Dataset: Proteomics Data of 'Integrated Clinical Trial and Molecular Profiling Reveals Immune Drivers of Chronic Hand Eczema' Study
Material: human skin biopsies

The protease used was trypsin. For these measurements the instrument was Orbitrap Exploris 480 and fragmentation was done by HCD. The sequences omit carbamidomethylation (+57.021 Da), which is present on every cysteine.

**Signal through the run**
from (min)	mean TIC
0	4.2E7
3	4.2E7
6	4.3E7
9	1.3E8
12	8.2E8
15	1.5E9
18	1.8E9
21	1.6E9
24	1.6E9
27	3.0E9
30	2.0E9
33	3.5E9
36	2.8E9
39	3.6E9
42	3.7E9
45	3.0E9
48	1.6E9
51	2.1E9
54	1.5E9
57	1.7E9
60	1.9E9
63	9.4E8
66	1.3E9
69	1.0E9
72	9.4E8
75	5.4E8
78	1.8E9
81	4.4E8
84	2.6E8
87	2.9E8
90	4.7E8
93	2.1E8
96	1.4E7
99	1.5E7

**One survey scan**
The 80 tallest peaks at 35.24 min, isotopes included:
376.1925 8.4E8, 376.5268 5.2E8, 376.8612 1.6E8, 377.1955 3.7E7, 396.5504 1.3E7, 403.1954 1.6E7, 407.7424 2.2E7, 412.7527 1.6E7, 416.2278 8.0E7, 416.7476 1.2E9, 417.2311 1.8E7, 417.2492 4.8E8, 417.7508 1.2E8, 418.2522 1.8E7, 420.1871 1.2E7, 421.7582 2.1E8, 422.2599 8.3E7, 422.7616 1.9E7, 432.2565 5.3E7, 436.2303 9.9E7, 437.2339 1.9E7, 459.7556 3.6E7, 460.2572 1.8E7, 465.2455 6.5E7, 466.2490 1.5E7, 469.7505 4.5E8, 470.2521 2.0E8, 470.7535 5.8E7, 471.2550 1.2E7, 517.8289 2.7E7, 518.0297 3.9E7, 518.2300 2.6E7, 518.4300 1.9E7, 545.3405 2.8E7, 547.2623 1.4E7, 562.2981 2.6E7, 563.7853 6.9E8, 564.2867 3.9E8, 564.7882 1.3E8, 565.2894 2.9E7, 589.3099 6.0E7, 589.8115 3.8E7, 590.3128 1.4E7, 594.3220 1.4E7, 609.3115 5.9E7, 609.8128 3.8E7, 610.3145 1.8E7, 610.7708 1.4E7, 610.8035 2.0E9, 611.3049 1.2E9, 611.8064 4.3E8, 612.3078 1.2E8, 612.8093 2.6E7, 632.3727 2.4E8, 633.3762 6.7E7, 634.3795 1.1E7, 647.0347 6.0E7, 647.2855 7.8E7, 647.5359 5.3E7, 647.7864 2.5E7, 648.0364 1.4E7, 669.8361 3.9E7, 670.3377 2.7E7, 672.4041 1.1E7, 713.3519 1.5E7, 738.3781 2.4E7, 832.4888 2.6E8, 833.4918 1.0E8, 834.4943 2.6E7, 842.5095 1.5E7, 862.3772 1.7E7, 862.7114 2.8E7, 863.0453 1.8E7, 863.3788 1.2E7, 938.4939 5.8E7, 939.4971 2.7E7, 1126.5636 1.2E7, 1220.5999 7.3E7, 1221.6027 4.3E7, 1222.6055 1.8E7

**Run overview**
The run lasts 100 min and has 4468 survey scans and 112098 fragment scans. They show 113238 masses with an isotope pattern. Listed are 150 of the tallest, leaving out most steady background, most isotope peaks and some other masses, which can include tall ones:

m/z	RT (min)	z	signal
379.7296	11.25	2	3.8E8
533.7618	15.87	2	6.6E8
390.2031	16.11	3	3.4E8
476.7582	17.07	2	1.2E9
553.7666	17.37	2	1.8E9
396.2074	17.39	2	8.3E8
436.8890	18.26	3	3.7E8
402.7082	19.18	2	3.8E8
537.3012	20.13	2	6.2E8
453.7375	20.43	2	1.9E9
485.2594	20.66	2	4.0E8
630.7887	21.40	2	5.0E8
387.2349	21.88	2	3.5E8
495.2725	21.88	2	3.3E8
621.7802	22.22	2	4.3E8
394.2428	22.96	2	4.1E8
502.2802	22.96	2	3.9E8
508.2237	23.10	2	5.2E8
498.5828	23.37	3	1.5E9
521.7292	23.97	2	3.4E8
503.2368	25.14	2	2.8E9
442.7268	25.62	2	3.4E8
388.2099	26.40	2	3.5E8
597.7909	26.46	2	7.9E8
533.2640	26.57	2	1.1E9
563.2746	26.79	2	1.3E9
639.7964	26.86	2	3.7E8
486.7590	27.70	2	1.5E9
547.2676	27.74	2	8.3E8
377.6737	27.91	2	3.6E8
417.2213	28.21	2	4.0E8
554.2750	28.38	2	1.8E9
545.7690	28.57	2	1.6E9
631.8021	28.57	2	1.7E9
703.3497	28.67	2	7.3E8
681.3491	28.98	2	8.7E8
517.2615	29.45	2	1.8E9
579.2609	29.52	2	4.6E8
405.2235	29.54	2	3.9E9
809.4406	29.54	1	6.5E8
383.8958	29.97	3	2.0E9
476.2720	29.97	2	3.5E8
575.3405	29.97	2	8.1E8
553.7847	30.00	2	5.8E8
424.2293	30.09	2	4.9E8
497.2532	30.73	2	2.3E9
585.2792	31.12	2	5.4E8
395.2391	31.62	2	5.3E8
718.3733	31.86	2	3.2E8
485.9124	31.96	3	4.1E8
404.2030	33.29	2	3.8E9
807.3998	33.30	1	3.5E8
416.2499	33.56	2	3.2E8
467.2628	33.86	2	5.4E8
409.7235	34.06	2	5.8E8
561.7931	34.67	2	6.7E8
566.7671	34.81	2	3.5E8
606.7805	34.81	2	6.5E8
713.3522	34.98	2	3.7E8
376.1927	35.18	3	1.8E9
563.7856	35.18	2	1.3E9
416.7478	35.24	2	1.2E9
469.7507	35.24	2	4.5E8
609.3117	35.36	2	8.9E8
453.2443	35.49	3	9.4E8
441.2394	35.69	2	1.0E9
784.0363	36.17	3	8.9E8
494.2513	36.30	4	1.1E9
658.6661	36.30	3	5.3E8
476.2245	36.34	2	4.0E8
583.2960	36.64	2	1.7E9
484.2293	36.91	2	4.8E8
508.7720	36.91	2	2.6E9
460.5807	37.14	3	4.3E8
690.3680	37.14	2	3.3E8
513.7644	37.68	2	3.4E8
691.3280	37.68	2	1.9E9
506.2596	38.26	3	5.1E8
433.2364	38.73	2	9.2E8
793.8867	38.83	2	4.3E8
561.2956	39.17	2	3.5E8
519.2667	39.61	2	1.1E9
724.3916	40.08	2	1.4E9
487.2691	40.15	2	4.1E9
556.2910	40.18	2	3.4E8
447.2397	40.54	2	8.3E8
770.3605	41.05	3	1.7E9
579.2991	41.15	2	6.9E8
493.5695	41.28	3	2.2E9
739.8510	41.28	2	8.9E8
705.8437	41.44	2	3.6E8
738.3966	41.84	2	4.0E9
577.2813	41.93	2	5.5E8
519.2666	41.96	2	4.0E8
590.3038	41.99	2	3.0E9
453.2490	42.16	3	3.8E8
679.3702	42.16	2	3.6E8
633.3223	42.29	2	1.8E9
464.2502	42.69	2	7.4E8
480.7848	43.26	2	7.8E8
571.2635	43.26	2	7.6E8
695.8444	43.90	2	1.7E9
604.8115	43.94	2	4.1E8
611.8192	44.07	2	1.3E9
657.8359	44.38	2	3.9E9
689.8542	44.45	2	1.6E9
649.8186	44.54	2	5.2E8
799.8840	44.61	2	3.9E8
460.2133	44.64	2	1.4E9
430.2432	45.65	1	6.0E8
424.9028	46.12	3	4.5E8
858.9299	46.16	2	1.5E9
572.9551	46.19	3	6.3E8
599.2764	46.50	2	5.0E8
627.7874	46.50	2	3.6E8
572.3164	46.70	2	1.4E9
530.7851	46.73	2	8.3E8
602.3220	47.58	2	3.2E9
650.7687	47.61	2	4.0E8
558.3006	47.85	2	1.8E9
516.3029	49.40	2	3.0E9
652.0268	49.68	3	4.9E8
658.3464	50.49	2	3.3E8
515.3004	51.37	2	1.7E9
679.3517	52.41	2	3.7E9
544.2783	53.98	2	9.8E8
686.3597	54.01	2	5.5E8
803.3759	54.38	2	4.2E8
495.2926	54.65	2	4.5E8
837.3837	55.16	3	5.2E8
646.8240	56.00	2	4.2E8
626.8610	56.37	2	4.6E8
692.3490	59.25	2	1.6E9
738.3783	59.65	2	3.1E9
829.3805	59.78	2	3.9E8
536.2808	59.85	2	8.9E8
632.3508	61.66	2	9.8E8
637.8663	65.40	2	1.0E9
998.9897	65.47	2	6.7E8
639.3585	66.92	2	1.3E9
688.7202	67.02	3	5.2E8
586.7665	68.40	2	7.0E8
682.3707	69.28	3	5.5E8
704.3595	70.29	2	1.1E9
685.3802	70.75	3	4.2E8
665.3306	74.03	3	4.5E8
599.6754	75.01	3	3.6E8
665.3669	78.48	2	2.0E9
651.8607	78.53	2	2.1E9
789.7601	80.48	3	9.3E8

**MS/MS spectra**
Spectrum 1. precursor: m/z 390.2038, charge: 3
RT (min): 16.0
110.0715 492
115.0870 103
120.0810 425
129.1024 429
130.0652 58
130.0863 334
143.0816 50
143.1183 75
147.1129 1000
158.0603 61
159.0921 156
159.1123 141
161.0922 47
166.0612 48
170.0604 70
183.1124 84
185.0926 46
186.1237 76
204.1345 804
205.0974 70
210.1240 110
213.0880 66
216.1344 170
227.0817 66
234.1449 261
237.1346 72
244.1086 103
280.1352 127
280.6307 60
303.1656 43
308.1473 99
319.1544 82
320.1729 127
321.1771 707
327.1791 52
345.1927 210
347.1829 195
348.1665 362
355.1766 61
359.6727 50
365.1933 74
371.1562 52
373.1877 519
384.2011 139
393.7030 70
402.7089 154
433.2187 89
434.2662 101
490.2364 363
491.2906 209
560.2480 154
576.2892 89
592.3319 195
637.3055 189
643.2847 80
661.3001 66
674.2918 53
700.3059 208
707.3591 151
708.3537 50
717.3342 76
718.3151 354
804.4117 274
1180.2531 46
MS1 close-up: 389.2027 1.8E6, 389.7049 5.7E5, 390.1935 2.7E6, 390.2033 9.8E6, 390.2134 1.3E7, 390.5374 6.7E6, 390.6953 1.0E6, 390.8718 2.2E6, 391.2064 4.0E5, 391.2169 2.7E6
First choice: QVHPDTGISSK
Posterior probability: 99%
Source protein: Histone H2B type 1-D (H2BC5, P58876) (or a close relative)
Interpreted peaks: imm(H) at 110.0715, y1-H2O at 129.1024, y1-NH3 at 130.0863, y1 at 147.1129, y3^2 at 161.0922, int. PD-CO at 185.0926, b2-H2O at 210.1240, int. PD at 213.0880, y2-H2O at 216.1344, y2 at 234.1449, int. VH at 237.1346, b5-H2O^2 at 280.1352, b5-NH3^2 at 280.6307, y3-H2O at 303.1656, y3 at 321.1771, b3-H2O at 347.1829, b3-NH3 at 348.1665, b3 at 365.1933, int. PDTG at 371.1562, prec-H2O^3 at 384.2011, y8-H2O^2 at 393.7030, y8^2 at 402.7089, y4 at 434.2662, b5-NH3 at 560.2480, y6 at 592.3319, b6-NH3 at 661.3001, y7 at 707.3591, b7-H2O at 717.3342, b7-NH3 at 718.3151, y8 at 804.4117

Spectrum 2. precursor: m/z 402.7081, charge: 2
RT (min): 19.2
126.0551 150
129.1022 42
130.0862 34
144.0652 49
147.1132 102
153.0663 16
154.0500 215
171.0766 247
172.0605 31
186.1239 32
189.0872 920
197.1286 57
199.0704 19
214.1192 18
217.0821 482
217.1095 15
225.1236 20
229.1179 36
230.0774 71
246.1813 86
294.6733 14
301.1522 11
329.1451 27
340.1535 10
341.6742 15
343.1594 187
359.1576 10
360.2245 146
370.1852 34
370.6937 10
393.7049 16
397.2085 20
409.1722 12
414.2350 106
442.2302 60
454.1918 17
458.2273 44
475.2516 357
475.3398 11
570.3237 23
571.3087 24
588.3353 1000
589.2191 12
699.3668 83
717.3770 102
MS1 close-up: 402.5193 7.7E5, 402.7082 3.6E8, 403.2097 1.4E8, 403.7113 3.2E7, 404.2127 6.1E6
First choice: SEIDNVK
Posterior probability: 99%
Source protein: Keratin, type II cytoskeletal 1 (KRT1, P04264) (or a close relative)
Interpreted peaks: y1-H2O at 129.1022, y1-NH3 at 130.0862, y1 at 147.1132, int. NV-CO at 186.1239, a2 at 189.0872, b2-H2O at 199.0704, int. NV at 214.1192, b2 at 217.0821, int. ID at 229.1179, int. DN at 230.0774, y2 at 246.1813, y5^2 at 294.6733, int. DNV at 329.1451, int. IDN at 343.1594, y3 at 360.2245, prec-H2O^2 at 393.7049, int. IDNV at 442.2302, y4-NH3 at 458.2273, y4 at 475.2516, y5-H2O at 570.3237, y5-NH3 at 571.3087, y5 at 588.3353, y6-H2O at 699.3668, y6 at 717.3770

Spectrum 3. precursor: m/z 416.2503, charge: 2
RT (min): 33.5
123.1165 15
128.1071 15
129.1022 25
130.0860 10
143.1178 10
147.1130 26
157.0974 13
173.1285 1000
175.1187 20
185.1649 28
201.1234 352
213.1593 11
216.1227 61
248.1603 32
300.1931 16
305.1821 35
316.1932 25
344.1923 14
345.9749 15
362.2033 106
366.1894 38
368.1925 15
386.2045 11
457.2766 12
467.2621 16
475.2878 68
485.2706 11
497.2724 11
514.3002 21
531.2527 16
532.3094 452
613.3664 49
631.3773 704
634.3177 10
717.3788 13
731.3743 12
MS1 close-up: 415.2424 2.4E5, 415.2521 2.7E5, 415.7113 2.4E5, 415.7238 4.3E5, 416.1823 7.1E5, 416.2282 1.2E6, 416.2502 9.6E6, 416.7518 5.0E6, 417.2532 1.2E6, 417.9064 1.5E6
First choice: SLVGLGGTK
Posterior probability: 99%
Source protein: Keratin, type II cytoskeletal 2 epidermal (KRT2, P35908) (or a close relative)
Interpreted peaks: y1-H2O at 129.1022, y1-NH3 at 130.0860, y1 at 147.1130, int. VG at 157.0974, a2 at 173.1285, int. LV-CO at 185.1649, b2 at 201.1234, int. LV at 213.1593, y2 at 248.1603, b3 at 300.1931, y3 at 305.1821, y7^2 at 316.1932, y4-H2O at 344.1923, y4 at 362.2033, y5-H2O at 457.2766, y5 at 475.2878, y6-H2O at 514.3002, y6 at 532.3094, y7-H2O at 613.3664, y7 at 631.3773

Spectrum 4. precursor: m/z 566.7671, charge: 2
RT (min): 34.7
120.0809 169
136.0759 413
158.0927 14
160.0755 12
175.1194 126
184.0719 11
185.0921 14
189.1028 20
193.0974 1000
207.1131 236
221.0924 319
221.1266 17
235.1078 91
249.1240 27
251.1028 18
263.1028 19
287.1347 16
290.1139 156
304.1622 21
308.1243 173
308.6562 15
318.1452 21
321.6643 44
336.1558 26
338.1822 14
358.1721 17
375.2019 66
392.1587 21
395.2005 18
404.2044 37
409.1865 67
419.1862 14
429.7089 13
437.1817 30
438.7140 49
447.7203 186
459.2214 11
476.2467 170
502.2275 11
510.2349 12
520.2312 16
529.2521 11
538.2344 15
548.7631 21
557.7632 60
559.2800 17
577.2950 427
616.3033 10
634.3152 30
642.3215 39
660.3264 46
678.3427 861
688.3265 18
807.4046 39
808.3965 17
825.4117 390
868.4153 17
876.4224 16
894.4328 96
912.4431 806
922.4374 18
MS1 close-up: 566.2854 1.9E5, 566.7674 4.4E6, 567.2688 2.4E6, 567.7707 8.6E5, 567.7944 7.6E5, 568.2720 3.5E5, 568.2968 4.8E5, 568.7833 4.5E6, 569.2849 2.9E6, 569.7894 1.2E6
First choice: GYSFTTTAER
Posterior probability: 99%
Source protein: Actin, cytoplasmic 2 (ACTG1, P63261) (or a close relative)
Interpreted peaks: imm(F) at 120.0809, imm(Y) at 136.0759, y1-NH3 at 158.0927, y1 at 175.1194, a2 at 193.0974, int. SF-CO at 207.1131, b2 at 221.0924, int. FT-CO at 221.1266, int. SF at 235.1078, int. FT at 249.1240, int. YS at 251.1028, y2-NH3 at 287.1347, b3-H2O at 290.1139, y2 at 304.1622, b3 at 308.1243, int. SFT-H2O at 318.1452, int. SFT at 336.1558, y3-NH3 at 358.1721, y3 at 375.2019, y7-H2O^2 at 404.2044, b4-H2O at 437.1817, y8-H2O^2 at 447.7203, y4-NH3 at 459.2214, y4 at 476.2467, y9-H2O^2 at 529.2521, b5-H2O at 538.2344, prec-H2O^2 at 557.7632, y5-H2O at 559.2800, y5 at 577.2950, y6-H2O at 660.3264, y6 at 678.3427, y7-H2O at 807.4046, y7 at 825.4117, y8-H2O at 894.4328, y8 at 912.4431

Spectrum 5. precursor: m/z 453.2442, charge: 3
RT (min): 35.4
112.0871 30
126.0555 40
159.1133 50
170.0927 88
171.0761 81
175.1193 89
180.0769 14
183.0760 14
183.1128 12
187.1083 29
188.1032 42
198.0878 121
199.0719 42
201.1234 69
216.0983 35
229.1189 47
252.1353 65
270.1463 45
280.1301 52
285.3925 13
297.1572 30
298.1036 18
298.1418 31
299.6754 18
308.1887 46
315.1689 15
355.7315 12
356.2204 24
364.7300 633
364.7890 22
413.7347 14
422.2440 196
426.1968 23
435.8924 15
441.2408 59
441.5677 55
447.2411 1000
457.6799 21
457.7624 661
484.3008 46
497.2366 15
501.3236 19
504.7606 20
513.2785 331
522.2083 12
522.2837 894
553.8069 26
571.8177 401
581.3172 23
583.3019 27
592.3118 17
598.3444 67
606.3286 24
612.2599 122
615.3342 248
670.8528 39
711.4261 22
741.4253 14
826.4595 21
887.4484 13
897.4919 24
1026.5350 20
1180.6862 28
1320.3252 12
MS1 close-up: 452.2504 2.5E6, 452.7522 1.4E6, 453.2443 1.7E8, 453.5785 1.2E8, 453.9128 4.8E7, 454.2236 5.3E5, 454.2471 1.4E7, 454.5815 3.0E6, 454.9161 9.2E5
First choice: QSVEADINGLRR
Posterior probability: 99%
Source protein: Keratin, type I cytoskeletal 10 (KRT10, P13645) (or a close relative)
Interpreted peaks: imm(R-NH3) at 112.0871, int. SV-CO at 159.1133, y1 at 175.1193, int. SV at 187.1083, a2 at 188.1032, b2-H2O at 198.0878, b2-NH3 at 199.0719, int. VE-CO at 201.1234, b2 at 216.0983, int. VE at 229.1189, b3-H2O at 297.1572, b3-NH3 at 298.1418, y5-NH3^2 at 299.6754, y5^2 at 308.1887, b3 at 315.1689, y6-NH3^2 at 356.2204, y6^2 at 364.7300, y7-NH3^2 at 413.7347, y7^2 at 422.2440, b4-H2O at 426.1968, prec-H2O^3 at 447.2411, y8^2 at 457.7624, y4-NH3 at 484.3008, b5-H2O at 497.2366, y4 at 501.3236, y9-H2O^2 at 513.2785, y9^2 at 522.2837, y10^2 at 571.8177, b11-H2O^2 at 583.3019, b11^2 at 592.3118, y5-NH3 at 598.3444, y11-H2O^2 at 606.3286, b6-H2O at 612.2599, y11^2 at 615.3342, y6-NH3 at 711.4261, y7-NH3 at 826.4595, y8-NH3 at 897.4919, y9-NH3 at 1026.5350

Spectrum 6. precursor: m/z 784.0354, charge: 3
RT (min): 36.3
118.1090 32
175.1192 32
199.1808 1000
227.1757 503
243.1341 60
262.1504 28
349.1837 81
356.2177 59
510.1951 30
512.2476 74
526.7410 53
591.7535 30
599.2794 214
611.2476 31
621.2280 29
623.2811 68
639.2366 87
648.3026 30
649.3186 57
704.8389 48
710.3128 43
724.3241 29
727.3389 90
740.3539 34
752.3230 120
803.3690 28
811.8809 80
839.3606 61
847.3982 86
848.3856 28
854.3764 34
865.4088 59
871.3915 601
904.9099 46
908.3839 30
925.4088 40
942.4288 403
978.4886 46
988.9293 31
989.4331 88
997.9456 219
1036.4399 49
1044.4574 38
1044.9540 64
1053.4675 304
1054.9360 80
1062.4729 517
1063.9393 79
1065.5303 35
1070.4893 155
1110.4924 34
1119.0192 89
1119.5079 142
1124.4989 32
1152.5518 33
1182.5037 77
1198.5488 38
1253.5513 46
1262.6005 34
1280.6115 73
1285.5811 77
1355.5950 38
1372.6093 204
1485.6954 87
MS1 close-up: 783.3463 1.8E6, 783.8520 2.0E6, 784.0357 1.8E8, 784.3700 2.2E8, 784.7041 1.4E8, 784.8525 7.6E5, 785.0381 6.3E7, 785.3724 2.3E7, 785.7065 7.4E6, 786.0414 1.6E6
First choice: LLEGEDAHLSSQQASGQSYSSR
Posterior probability: 99%
Source protein: Keratin, type I cytoskeletal 16 (KRT16, P08779) (or a close relative)
Interpreted peaks: y1 at 175.1192, a2 at 199.1808, b2 at 227.1757, int. LE at 243.1341, y2 at 262.1504, y3 at 349.1837, b3 at 356.2177, y4 at 512.2476, y10-H2O^2 at 526.7410, y5 at 599.2794, b13^2 at 704.8389, y6-NH3 at 710.3128, y6 at 727.3389, b14^2 at 740.3539, y15^2 at 811.8809, y16^2 at 847.3982, b8 at 865.4088, y8 at 871.3915, y17^2 at 904.9099, y9-NH3 at 925.4088, y9 at 942.4288, b9 at 978.4886, y19-NH3^2 at 989.4331, y19^2 at 997.9456, y10-NH3 at 1053.4675, y20^2 at 1062.4729, b10 at 1065.5303, y10 at 1070.4893, y21-NH3^2 at 1110.4924, y21^2 at 1119.0192, b11 at 1152.5518, y11 at 1198.5488, b12-H2O at 1262.6005, b12 at 1280.6115, y12 at 1285.5811, y13-NH3 at 1355.5950, y13 at 1372.6093, y14 at 1485.6954

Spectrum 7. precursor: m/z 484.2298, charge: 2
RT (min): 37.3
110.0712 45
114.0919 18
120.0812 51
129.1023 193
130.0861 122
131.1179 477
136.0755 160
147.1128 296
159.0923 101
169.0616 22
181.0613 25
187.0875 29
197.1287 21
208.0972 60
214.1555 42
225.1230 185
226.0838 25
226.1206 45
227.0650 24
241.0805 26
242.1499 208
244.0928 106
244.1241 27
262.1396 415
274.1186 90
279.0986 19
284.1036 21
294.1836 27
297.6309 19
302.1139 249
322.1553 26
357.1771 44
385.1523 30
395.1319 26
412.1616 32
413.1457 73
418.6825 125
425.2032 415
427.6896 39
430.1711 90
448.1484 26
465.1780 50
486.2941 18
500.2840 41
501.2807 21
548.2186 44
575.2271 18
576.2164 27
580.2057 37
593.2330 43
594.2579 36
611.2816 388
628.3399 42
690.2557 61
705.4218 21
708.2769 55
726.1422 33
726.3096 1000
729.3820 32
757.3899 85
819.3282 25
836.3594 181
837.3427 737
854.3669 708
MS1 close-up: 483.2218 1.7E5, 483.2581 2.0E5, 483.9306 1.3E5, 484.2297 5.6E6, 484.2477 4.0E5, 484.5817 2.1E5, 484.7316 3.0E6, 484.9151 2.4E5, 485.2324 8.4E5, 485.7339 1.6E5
First choice: IQDWYDK
Posterior probability: 99%
Source protein: Keratin, type I cytoskeletal 9 (KRT9, P35527) (or a close relative)
Interpreted peaks: y1-H2O at 129.1023, y1-NH3 at 130.0861, imm(Y) at 136.0755, y1 at 147.1128, imm(W) at 159.0923, a2 at 214.1555, b2-NH3 at 225.1230, b2 at 242.1499, int. QD at 244.0928, y2 at 262.1396, int. DW-CO at 274.1186, int. YD at 279.0986, y4-NH3^2 at 297.6309, int. DW at 302.1139, b3 at 357.1771, y6-H2O^2 at 418.6825, y3 at 425.2032, y6^2 at 427.6896, int. QDW at 430.1711, int. DWY at 465.1780, int. DWYD at 580.2057, int. QDWY at 593.2330, y4-NH3 at 594.2579, y4 at 611.2816, y5 at 726.3096, y6-H2O at 836.3594, y6-NH3 at 837.3427, y6 at 854.3669

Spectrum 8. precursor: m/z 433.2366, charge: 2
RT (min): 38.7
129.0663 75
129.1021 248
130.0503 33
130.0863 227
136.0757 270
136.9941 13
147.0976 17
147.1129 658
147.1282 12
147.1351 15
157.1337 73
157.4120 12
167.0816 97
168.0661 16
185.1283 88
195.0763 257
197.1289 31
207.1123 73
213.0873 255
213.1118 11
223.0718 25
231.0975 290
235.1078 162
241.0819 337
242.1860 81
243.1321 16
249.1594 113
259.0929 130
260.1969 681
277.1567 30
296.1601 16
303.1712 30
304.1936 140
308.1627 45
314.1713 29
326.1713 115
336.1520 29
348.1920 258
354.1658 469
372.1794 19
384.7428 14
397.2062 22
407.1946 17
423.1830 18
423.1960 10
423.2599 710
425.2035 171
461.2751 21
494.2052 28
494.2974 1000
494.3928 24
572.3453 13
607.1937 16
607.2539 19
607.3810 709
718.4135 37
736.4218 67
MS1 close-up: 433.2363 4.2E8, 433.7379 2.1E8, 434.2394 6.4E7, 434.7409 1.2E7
First choice: EELAYLK
Posterior probability: 99%
Source protein: Keratin, type I cytoskeletal 14 (KRT14, P02533) (or a close relative)
Interpreted peaks: y1-H2O at 129.1021, y1-NH3 at 130.0863, imm(Y) at 136.0757, y1 at 147.1129, int. LA-CO at 157.1337, int. LA at 185.1283, int. AY-CO at 207.1123, a2 at 231.0975, int. AY at 235.1078, b2-H2O at 241.0819, y2-H2O at 242.1860, int. EL at 243.1321, int. YL-CO at 249.1594, b2 at 259.0929, y2 at 260.1969, int. YL at 277.1567, int. ELA-H2O at 296.1601, y5^2 at 304.1936, int. ELA at 314.1713, int. LAY at 348.1920, b3-H2O at 354.1658, b3 at 372.1794, y3 at 423.2599, b4-H2O at 425.2035, int. LAYL at 461.2751, y4 at 494.2974, y5 at 607.3810, y6-H2O at 718.4135, y6 at 736.4218

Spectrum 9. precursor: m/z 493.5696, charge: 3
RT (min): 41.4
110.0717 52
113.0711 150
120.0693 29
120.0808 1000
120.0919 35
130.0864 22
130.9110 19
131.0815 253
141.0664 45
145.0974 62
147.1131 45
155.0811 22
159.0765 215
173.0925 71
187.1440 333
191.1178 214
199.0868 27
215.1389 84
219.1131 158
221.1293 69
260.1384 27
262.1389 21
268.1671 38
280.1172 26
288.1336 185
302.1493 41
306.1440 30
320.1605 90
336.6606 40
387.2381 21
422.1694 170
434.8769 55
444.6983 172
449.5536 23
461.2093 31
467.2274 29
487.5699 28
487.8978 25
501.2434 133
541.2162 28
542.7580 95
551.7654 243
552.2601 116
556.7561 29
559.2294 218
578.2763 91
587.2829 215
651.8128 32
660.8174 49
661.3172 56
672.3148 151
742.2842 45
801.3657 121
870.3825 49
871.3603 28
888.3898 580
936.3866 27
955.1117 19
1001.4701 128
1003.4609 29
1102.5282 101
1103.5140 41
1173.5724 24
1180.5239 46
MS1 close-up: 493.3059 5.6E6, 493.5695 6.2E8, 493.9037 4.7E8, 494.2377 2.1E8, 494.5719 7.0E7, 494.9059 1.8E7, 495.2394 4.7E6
First choice: GTFATLSELHCDK
Posterior probability: 99%
Source protein: Hemoglobin subunit beta (HBB, P68871) (or a close relative)
Interpreted peaks: imm(H) at 110.0717, imm(F) at 120.0808, y1-NH3 at 130.0864, a2 at 131.0815, b2-H2O at 141.0664, int. AT-CO at 145.0974, y1 at 147.1131, int. AT-H2O at 155.0811, b2 at 159.0765, int. AT at 173.0925, int. TL-CO at 187.1440, int. FA-CO at 191.1178, int. TL at 215.1389, int. FA at 219.1131, y2 at 262.1389, y4^2 at 280.1172, b3-H2O at 288.1336, int. TFA-H2O at 302.1493, b3 at 306.1440, int. TFA at 320.1605, y5^2 at 336.6606, y3 at 422.1694, y7^2 at 444.6983, int. SELH at 467.2274, prec-H2O^3 at 487.5699, prec-NH3^3 at 487.8978, y8^2 at 501.2434, y4-H2O at 541.2162, y9-H2O^2 at 542.7580, y9^2 at 551.7654, y4 at 559.2294, y10-H2O^2 at 578.2763, y10^2 at 587.2829, y11-H2O^2 at 651.8128, y11^2 at 660.8174, y11^2 13C at 661.3172, y5 at 672.3148, y6 at 801.3657, y7-H2O at 870.3825, y7-NH3 at 871.3603, y7 at 888.3898, y8 at 1001.4701, y9 at 1102.5282, y10 at 1173.5724

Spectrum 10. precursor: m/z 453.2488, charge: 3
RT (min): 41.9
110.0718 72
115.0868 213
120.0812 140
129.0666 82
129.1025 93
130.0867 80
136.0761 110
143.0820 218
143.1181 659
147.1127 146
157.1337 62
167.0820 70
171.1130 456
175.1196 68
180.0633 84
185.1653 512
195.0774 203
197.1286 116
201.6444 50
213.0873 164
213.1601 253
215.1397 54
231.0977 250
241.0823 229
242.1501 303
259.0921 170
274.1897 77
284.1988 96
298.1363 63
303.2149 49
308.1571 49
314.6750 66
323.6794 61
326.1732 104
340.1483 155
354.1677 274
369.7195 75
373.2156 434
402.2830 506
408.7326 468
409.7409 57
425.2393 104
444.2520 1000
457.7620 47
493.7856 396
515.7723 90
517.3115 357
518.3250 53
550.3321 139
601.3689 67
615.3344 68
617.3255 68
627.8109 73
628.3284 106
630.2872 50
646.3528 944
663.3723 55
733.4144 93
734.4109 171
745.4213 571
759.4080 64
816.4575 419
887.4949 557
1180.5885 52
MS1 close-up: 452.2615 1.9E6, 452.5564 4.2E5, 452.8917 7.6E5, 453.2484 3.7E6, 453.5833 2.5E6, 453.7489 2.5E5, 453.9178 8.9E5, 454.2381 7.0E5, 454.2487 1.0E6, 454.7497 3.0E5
First choice: EELVAAVEDVRK
Posterior probability: 99%
Source protein: Catenin alpha-1 (CTNNA1, P35221) (or a close relative)
Interpreted peaks: int. AA-CO at 115.0868, y1-H2O at 129.1025, y1-NH3 at 130.0867, int. AA at 143.0820, int. VA-CO at 143.1181, y1 at 147.1127, int. VA at 171.1130, int. LV-CO at 185.1653, y3^2 at 201.6444, int. LV at 213.1601, a2 at 231.0977, b2-H2O at 241.0823, int. VAA at 242.1501, b2 at 259.0921, int. LVA at 284.1988, y2 at 303.2149, y5-H2O^2 at 314.6750, y5^2 at 323.6794, b3-H2O at 354.1677, y6^2 at 373.2156, y3 at 402.2830, y7^2 at 408.7326, y8^2 at 444.2520, y9^2 at 493.7856, y4 at 517.3115, y10^2 at 550.3321, y5 at 646.3528, y6 at 745.4213, y7 at 816.4575, y8 at 887.4949

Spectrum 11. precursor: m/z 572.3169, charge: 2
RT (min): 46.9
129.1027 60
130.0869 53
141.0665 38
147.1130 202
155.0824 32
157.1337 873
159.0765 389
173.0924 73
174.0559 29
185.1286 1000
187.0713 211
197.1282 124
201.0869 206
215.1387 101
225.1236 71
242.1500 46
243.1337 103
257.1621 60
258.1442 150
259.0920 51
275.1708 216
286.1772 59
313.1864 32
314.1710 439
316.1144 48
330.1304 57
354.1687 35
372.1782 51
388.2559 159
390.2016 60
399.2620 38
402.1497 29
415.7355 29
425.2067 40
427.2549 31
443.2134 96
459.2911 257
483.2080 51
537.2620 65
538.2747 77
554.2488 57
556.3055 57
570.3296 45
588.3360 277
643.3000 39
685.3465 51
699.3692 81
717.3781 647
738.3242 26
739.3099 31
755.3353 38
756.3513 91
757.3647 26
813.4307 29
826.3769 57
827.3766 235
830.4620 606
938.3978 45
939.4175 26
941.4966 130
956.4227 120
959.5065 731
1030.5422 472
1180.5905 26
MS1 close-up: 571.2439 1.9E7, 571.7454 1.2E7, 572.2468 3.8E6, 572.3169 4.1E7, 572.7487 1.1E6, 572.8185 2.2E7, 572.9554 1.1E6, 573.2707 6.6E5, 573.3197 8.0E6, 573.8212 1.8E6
First choice: LAELEEALQK
Posterior probability: 99%
Source protein: Keratin, type II cytoskeletal 5 (KRT5, P13647) (or a close relative)
Interpreted peaks: y1-H2O at 129.1027, y1-NH3 at 130.0869, y1 at 147.1130, a2 at 157.1337, int. AE-CO at 173.0924, b2 at 185.1286, int. AE at 201.0869, int. EL-CO at 215.1387, int. EL-H2O at 225.1236, int. LQ at 242.1500, int. EL at 243.1337, y2-H2O at 257.1621, y2-NH3 at 258.1442, int. EE at 259.0920, y2 at 275.1708, a3 at 286.1772, int. ALQ at 313.1864, b3 at 314.1710, int. EEA at 330.1304, int. ELE-H2O at 354.1687, int. ELE at 372.1782, y3 at 388.2559, a4 at 399.2620, y7^2 at 415.7355, b4 at 427.2549, int. AELE at 443.2134, y4 at 459.2911, y5-H2O at 570.3296, y5 at 588.3360, b6 at 685.3465, y6-H2O at 699.3692, y6 at 717.3781, y7-NH3 at 813.4307, y7 at 830.4620, y8-H2O at 941.4966, y8 at 959.5065, y9 at 1030.5422

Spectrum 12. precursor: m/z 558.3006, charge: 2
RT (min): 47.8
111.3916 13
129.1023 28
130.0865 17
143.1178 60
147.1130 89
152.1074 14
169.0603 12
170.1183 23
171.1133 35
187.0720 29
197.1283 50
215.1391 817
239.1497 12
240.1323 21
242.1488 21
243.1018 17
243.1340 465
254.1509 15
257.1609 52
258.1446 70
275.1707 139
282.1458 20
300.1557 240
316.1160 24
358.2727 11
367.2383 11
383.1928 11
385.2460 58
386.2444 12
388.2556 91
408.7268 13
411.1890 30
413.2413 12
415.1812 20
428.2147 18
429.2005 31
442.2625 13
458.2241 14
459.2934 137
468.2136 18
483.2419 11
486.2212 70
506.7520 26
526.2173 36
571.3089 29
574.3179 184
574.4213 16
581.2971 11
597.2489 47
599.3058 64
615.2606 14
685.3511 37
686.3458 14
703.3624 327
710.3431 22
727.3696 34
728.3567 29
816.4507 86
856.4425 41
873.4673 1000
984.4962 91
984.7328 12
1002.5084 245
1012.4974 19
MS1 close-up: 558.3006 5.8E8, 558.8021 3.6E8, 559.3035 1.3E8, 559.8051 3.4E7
First choice: LEGLEDALQK
Posterior probability: 99%
Source protein: Keratin, type II cytoskeletal 6A (KRT6A, P02538) (or a close relative)
Interpreted peaks: y1-H2O at 129.1023, y1-NH3 at 130.0865, int. GL-CO at 143.1178, y1 at 147.1130, int. EG-H2O at 169.0603, int. GL at 171.1133, int. EG at 187.0720, a2 at 215.1391, int. LQ at 242.1488, b2 at 243.1340, y2-H2O at 257.1609, y2-NH3 at 258.1446, y2 at 275.1707, b3-H2O at 282.1458, b3 at 300.1557, int. EDA at 316.1160, a4 at 385.2460, y3 at 388.2556, y7^2 at 408.7268, b4 at 413.2413, int. GLED at 415.1812, int. DALQ at 428.2147, int. EGLE at 429.2005, y4-NH3 at 442.2625, y4 at 459.2934, y5 at 574.3179, y6-H2O at 685.3511, y6 at 703.3624, y7 at 816.4507, y8-NH3 at 856.4425, y8 at 873.4673, y9-H2O at 984.4962, y9 at 1002.5084

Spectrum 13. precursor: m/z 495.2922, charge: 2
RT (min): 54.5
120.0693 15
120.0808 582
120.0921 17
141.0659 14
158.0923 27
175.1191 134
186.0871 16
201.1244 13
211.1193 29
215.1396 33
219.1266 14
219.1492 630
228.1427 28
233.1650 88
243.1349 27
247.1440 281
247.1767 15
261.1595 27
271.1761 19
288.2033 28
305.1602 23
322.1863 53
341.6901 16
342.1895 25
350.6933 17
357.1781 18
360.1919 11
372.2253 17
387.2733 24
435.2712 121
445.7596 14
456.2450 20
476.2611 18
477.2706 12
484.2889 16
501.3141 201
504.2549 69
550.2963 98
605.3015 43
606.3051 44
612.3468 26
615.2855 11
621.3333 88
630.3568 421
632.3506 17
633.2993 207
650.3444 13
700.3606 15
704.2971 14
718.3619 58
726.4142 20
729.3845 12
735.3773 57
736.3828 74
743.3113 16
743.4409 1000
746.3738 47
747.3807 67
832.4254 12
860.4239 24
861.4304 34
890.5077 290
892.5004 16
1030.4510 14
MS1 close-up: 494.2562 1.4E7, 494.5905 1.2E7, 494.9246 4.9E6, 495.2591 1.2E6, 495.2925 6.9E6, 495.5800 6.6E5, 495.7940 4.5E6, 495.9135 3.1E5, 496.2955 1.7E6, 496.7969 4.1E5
First choice: VFLENVIR
Posterior probability: 99%
Source protein: Histone H4 (H4C1, P62805)
Interpreted peaks: imm(F) at 120.0808, y1-NH3 at 158.0923, y1 at 175.1191, int. LE-CO at 215.1396, a2 at 219.1492, int. FL-CO at 233.1650, int. LE at 243.1349, b2 at 247.1440, int. FL at 261.1595, y2-NH3 at 271.1761, y2 at 288.2033, int. LEN at 357.1781, y6^2 at 372.2253, y3 at 387.2733, y7^2 at 445.7596, int. LENV at 456.2450, y4-NH3 at 484.2889, y4 at 501.3141, y5-H2O at 612.3468, y5 at 630.3568, y6-NH3 at 726.4142, y6 at 743.4409, y7 at 890.5077
Likely interfering peptide: ARFEELNADLFR, 3+, precursor 494.26. Ions: y2 at 322.1863, y3 at 435.2712, b4 at 504.2549, y4 at 550.2963, y5 at 621.3333, b5 at 633.2993, y6 at 735.3773, b7 at 860.4239

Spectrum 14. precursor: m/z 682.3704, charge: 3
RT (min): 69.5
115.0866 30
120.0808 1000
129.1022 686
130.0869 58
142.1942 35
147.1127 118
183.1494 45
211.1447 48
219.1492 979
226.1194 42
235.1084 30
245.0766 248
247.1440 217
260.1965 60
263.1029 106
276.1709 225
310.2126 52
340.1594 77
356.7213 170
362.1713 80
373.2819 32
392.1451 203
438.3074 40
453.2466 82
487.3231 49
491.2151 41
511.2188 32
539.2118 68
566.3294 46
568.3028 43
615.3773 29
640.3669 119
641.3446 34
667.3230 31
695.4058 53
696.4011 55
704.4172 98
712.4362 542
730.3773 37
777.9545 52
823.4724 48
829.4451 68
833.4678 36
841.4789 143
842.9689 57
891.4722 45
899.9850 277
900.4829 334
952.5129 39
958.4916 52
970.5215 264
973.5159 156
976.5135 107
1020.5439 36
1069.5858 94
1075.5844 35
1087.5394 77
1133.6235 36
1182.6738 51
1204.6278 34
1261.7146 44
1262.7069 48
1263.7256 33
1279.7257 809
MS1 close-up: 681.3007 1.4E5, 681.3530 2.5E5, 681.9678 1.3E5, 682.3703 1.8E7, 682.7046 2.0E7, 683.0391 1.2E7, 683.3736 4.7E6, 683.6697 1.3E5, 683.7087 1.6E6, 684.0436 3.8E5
First choice: VFDEFKPLVEEPQNLIK
Posterior probability: 99%
Source protein: Albumin (ALB, P02768)
Interpreted peaks: imm(F) at 120.0808, y1-H2O at 129.1022, y1-NH3 at 130.0869, y1 at 147.1127, int. PL-CO at 183.1494, int. PL at 211.1447, a2 at 219.1492, int. PQ at 226.1194, int. FD-CO at 235.1084, int. DE at 245.0766, b2 at 247.1440, y2 at 260.1965, int. FD at 263.1029, int. FK at 276.1709, int. PLV at 310.2126, int. PQN at 340.1594, y6^2 at 356.7213, b3 at 362.1713, y3 at 373.2819, int. FDE at 392.1451, int. KPLV at 438.3074, int. PQNL at 453.2466, y4 at 487.3231, b4 at 491.2151, int. FDEF at 539.2118, int. PQNLI at 566.3294, y5 at 615.3773, y11^2 at 640.3669, y6-NH3 at 695.4058, y12^2 at 704.4172, y6 at 712.4362, y13^2 at 777.9545, y7-H2O at 823.4724, y14-H2O^2 at 833.4678, y7 at 841.4789, y15-NH3^2 at 891.4722, y15^2 at 899.9850, y15^2 13C at 900.4829, y8-H2O at 952.5129, y8 at 970.5215, y16^2 at 973.5159, b8 at 976.5135, y9 at 1069.5858, b9 at 1075.5844, y10 at 1182.6738, b10 at 1204.6278, y11-H2O at 1261.7146, y11-NH3 at 1262.7069, y11 at 1279.7257

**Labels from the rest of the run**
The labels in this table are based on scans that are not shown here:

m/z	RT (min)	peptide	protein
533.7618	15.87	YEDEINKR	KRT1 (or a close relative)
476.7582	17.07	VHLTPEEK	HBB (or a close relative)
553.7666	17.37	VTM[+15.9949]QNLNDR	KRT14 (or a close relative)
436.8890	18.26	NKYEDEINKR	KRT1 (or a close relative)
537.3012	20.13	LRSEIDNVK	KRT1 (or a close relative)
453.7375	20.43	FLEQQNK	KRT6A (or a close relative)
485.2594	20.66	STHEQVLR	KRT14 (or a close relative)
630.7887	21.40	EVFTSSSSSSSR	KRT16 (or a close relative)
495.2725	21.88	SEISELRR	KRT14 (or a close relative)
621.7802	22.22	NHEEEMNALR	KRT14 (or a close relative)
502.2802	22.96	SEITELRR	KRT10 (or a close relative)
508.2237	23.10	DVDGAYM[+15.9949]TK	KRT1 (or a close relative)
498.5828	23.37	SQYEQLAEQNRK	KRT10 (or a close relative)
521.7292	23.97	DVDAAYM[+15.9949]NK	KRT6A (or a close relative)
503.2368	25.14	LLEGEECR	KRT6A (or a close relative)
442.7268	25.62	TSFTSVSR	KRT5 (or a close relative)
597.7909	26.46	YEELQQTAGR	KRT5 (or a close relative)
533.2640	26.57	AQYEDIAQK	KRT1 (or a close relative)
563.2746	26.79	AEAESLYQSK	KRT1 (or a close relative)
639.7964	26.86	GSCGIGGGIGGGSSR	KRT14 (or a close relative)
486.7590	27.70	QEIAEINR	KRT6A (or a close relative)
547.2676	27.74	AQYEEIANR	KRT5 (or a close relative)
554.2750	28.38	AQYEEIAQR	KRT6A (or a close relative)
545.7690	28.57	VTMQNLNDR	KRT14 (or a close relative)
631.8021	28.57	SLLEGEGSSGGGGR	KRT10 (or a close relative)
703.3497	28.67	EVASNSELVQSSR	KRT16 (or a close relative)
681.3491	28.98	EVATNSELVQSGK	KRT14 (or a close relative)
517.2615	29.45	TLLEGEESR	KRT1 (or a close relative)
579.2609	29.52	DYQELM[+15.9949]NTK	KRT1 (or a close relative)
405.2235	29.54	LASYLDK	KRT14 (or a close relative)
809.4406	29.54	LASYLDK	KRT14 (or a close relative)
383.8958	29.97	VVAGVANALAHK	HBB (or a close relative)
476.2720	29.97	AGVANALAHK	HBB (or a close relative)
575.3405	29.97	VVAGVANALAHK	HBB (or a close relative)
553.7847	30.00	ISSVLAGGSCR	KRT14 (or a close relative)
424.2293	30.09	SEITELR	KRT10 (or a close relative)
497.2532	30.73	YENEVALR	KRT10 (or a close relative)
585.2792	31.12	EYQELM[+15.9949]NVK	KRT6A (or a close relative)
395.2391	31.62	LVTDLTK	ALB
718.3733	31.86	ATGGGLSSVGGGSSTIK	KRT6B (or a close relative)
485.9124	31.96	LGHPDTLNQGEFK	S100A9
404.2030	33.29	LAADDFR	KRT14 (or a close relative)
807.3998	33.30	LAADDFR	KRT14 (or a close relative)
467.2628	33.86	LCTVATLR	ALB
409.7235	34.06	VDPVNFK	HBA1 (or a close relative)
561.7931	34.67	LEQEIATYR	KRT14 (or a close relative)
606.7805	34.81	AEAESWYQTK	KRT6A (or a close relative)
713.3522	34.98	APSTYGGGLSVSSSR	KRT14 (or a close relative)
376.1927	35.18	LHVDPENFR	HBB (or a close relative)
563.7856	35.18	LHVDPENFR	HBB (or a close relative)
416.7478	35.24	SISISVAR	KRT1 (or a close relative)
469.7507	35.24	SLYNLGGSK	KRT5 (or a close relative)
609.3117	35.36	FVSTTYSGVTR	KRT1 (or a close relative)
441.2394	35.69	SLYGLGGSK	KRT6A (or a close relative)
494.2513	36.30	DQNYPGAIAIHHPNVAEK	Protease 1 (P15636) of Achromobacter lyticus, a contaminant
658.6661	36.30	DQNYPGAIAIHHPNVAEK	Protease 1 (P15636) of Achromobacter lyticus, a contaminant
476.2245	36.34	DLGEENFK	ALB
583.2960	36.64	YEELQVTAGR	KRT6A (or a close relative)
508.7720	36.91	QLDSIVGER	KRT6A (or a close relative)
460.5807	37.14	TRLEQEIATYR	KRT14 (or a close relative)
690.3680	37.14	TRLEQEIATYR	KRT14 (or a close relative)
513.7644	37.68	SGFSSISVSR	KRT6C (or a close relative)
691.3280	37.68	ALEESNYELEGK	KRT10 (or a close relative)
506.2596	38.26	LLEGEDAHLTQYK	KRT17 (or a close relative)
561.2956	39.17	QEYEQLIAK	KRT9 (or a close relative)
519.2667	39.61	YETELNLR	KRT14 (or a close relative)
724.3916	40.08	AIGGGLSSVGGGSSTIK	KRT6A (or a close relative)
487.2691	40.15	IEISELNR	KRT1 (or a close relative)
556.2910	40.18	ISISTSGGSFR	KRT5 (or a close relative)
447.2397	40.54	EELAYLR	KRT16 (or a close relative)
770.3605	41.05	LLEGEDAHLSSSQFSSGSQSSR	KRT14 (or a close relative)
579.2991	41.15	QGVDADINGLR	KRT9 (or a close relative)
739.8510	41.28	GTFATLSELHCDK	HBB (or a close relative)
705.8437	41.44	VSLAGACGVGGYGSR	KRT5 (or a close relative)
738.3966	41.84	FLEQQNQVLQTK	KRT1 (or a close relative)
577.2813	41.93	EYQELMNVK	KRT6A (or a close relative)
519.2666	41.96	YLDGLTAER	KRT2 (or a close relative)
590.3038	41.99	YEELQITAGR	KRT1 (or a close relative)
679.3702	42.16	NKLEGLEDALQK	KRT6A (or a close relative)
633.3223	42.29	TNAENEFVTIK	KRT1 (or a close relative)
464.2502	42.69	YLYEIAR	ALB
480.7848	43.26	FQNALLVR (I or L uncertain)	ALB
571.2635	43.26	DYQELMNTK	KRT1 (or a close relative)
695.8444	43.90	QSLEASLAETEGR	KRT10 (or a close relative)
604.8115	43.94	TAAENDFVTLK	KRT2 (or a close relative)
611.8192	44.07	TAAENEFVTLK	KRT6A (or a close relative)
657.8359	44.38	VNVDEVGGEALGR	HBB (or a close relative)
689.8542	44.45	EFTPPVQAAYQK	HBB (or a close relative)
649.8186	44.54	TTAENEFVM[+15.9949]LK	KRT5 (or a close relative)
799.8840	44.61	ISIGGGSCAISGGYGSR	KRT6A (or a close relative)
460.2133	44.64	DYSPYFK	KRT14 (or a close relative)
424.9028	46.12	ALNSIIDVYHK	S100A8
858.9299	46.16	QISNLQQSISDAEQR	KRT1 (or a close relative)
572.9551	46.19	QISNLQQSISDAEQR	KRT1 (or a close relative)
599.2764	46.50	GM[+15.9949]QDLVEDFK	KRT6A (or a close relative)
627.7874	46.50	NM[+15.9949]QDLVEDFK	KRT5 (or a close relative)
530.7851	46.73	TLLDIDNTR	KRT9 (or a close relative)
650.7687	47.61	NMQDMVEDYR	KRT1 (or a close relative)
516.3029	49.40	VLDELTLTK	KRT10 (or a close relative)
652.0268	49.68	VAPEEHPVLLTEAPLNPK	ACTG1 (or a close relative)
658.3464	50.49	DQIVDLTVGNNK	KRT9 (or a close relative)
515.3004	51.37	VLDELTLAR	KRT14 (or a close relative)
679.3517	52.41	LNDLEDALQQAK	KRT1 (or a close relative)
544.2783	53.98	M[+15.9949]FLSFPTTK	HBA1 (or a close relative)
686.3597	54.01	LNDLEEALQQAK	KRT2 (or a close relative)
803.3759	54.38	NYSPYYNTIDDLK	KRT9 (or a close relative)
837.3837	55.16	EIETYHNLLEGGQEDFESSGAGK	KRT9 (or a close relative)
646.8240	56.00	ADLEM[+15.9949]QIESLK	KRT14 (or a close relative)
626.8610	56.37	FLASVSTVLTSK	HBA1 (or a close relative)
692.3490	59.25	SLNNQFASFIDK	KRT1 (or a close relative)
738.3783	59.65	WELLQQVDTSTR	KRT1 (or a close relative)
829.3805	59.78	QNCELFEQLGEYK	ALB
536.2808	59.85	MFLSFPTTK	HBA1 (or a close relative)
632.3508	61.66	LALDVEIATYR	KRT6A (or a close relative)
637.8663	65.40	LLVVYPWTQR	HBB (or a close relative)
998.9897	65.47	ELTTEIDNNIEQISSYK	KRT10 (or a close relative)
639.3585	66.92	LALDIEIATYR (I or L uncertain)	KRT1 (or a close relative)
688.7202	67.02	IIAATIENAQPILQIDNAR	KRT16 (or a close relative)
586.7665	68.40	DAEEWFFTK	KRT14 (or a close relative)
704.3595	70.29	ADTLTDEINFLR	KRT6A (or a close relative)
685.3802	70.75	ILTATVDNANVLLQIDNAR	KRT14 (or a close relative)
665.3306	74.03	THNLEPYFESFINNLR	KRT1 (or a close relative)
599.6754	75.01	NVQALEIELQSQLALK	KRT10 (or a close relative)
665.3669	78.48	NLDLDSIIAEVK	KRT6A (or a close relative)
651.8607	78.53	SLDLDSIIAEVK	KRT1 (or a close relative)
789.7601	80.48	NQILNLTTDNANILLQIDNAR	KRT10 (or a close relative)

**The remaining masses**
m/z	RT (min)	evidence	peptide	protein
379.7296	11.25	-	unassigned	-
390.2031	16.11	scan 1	QVHPDTGISSK	H2BC5 (or a close relative)
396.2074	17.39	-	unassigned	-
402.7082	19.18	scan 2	SEIDNVK	KRT1 (or a close relative)
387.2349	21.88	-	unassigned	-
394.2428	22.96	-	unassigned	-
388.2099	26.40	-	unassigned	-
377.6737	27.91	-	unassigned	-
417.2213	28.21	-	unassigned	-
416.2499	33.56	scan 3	SLVGLGGTK	KRT2 (or a close relative)
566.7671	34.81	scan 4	GYSFTTTAER	ACTG1 (or a close relative)
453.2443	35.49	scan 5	QSVEADINGLRR	KRT10 (or a close relative)
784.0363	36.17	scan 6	LLEGEDAHLSSQQASGQSYSSR	KRT16 (or a close relative)
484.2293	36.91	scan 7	IQDWYDK	KRT9 (or a close relative)
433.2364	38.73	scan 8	EELAYLK	KRT14 (or a close relative)
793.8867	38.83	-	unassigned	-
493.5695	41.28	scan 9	GTFATLSELHCDK	HBB (or a close relative)
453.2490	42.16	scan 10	EELVAAVEDVRK	CTNNA1 (or a close relative)
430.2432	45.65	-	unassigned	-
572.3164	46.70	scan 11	LAELEEALQK	KRT5 (or a close relative)
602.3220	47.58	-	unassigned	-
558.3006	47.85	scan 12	LEGLEDALQK	KRT6A (or a close relative)
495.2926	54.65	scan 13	VFLENVIR	H4C1
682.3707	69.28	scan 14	VFDEFKPLVEEPQNLIK	ALB

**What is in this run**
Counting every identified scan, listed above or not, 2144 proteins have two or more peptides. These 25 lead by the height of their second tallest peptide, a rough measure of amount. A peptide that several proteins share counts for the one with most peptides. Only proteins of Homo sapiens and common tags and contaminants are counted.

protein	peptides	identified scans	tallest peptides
Keratin, type II cytoskeletal 1 (KRT1, P04264)	144	868	4.1E9 4.0E9 3.7E9
Keratin, type I cytoskeletal 14 (KRT14, P02533)	134	898	3.9E9 3.8E9 2.7E9
Hemoglobin subunit beta (HBB, P68871)	48	373	3.9E9 2.9E9 2.2E9
Keratin, type II cytoskeletal 6A (KRT6A, P02538)	121	661	2.8E9 2.6E9 2.0E9
Keratin, type I cytoskeletal 10 (KRT10, P13645)	112	521	3.0E9 2.3E9 1.9E9
Hemoglobin subunit alpha (HBA1, P69905)	69	481	2.0E9 1.6E9 9.8E8
Keratin, type II cytoskeletal 5 (KRT5, P13647)	63	395	1.4E9 8.3E8 7.9E8
Keratin, type I cytoskeletal 16 (KRT16, P08779)	71	361	8.9E8 8.3E8 7.3E8
Albumin (ALB, P02768)	115	474	8.1E8 7.8E8 7.4E8
Keratin, type I cytoskeletal 9 (KRT9, P35527)	62	357	8.3E8 6.9E8 5.2E8
Keratin, type II cytoskeletal 2 epidermal (KRT2, P35908)	65	258	5.5E8 4.1E8 4.0E8
Protease 1 (P15636, Achromobacter lyticus), a common contaminant	53	152	1.1E9 3.8E8 1.6E8
Actin, cytoplasmic 2 (ACTG1, P63261)	54	221	4.9E8 3.5E8 3.1E8
Histone H2B type 1-D (H2BC5, P58876) (or a close relative)	11	41	3.8E8 3.4E8 1.4E8
Protein S100-A8 (S100A8, P05109)	10	34	4.5E8 3.2E8 1.4E8
Fatty acid-binding protein 5 (FABP5, Q01469)	18	109	3.0E8 3.0E8 2.8E8
Histone H4 (H4C1, P62805)	12	35	4.5E8 2.8E8 1.7E8
Trypsin (P00761, Sus scrofa), a common contaminant	26	77	1.3E9 2.7E8 1.6E8
Keratin, type I cytoskeletal 17 (KRT17, Q04695)	33	166	5.1E8 2.6E8 2.2E8
Protein S100-A9 (S100A9, P06702)	17	66	4.1E8 2.6E8 9.6E7
Keratin, type II cytoskeletal 6C (KRT6C, P48668)	12	58	3.4E8 2.6E8 9.6E7
Keratin, type II cytoskeletal 6B (KRT6B, P04259)	4	11	3.2E8 2.4E8 2.6E6
Elongation factor 1-alpha 1 (EEF1A1, P68104) (or a close relative)	38	136	1.4E8 1.4E8 1.3E8
Galectin-7 (LGALS7, P47929)	22	84	2.4E8 1.3E8 7.2E7
14-3-3 protein sigma (SFN, P31947)	26	71	1.8E8 1.1E8 9.4E7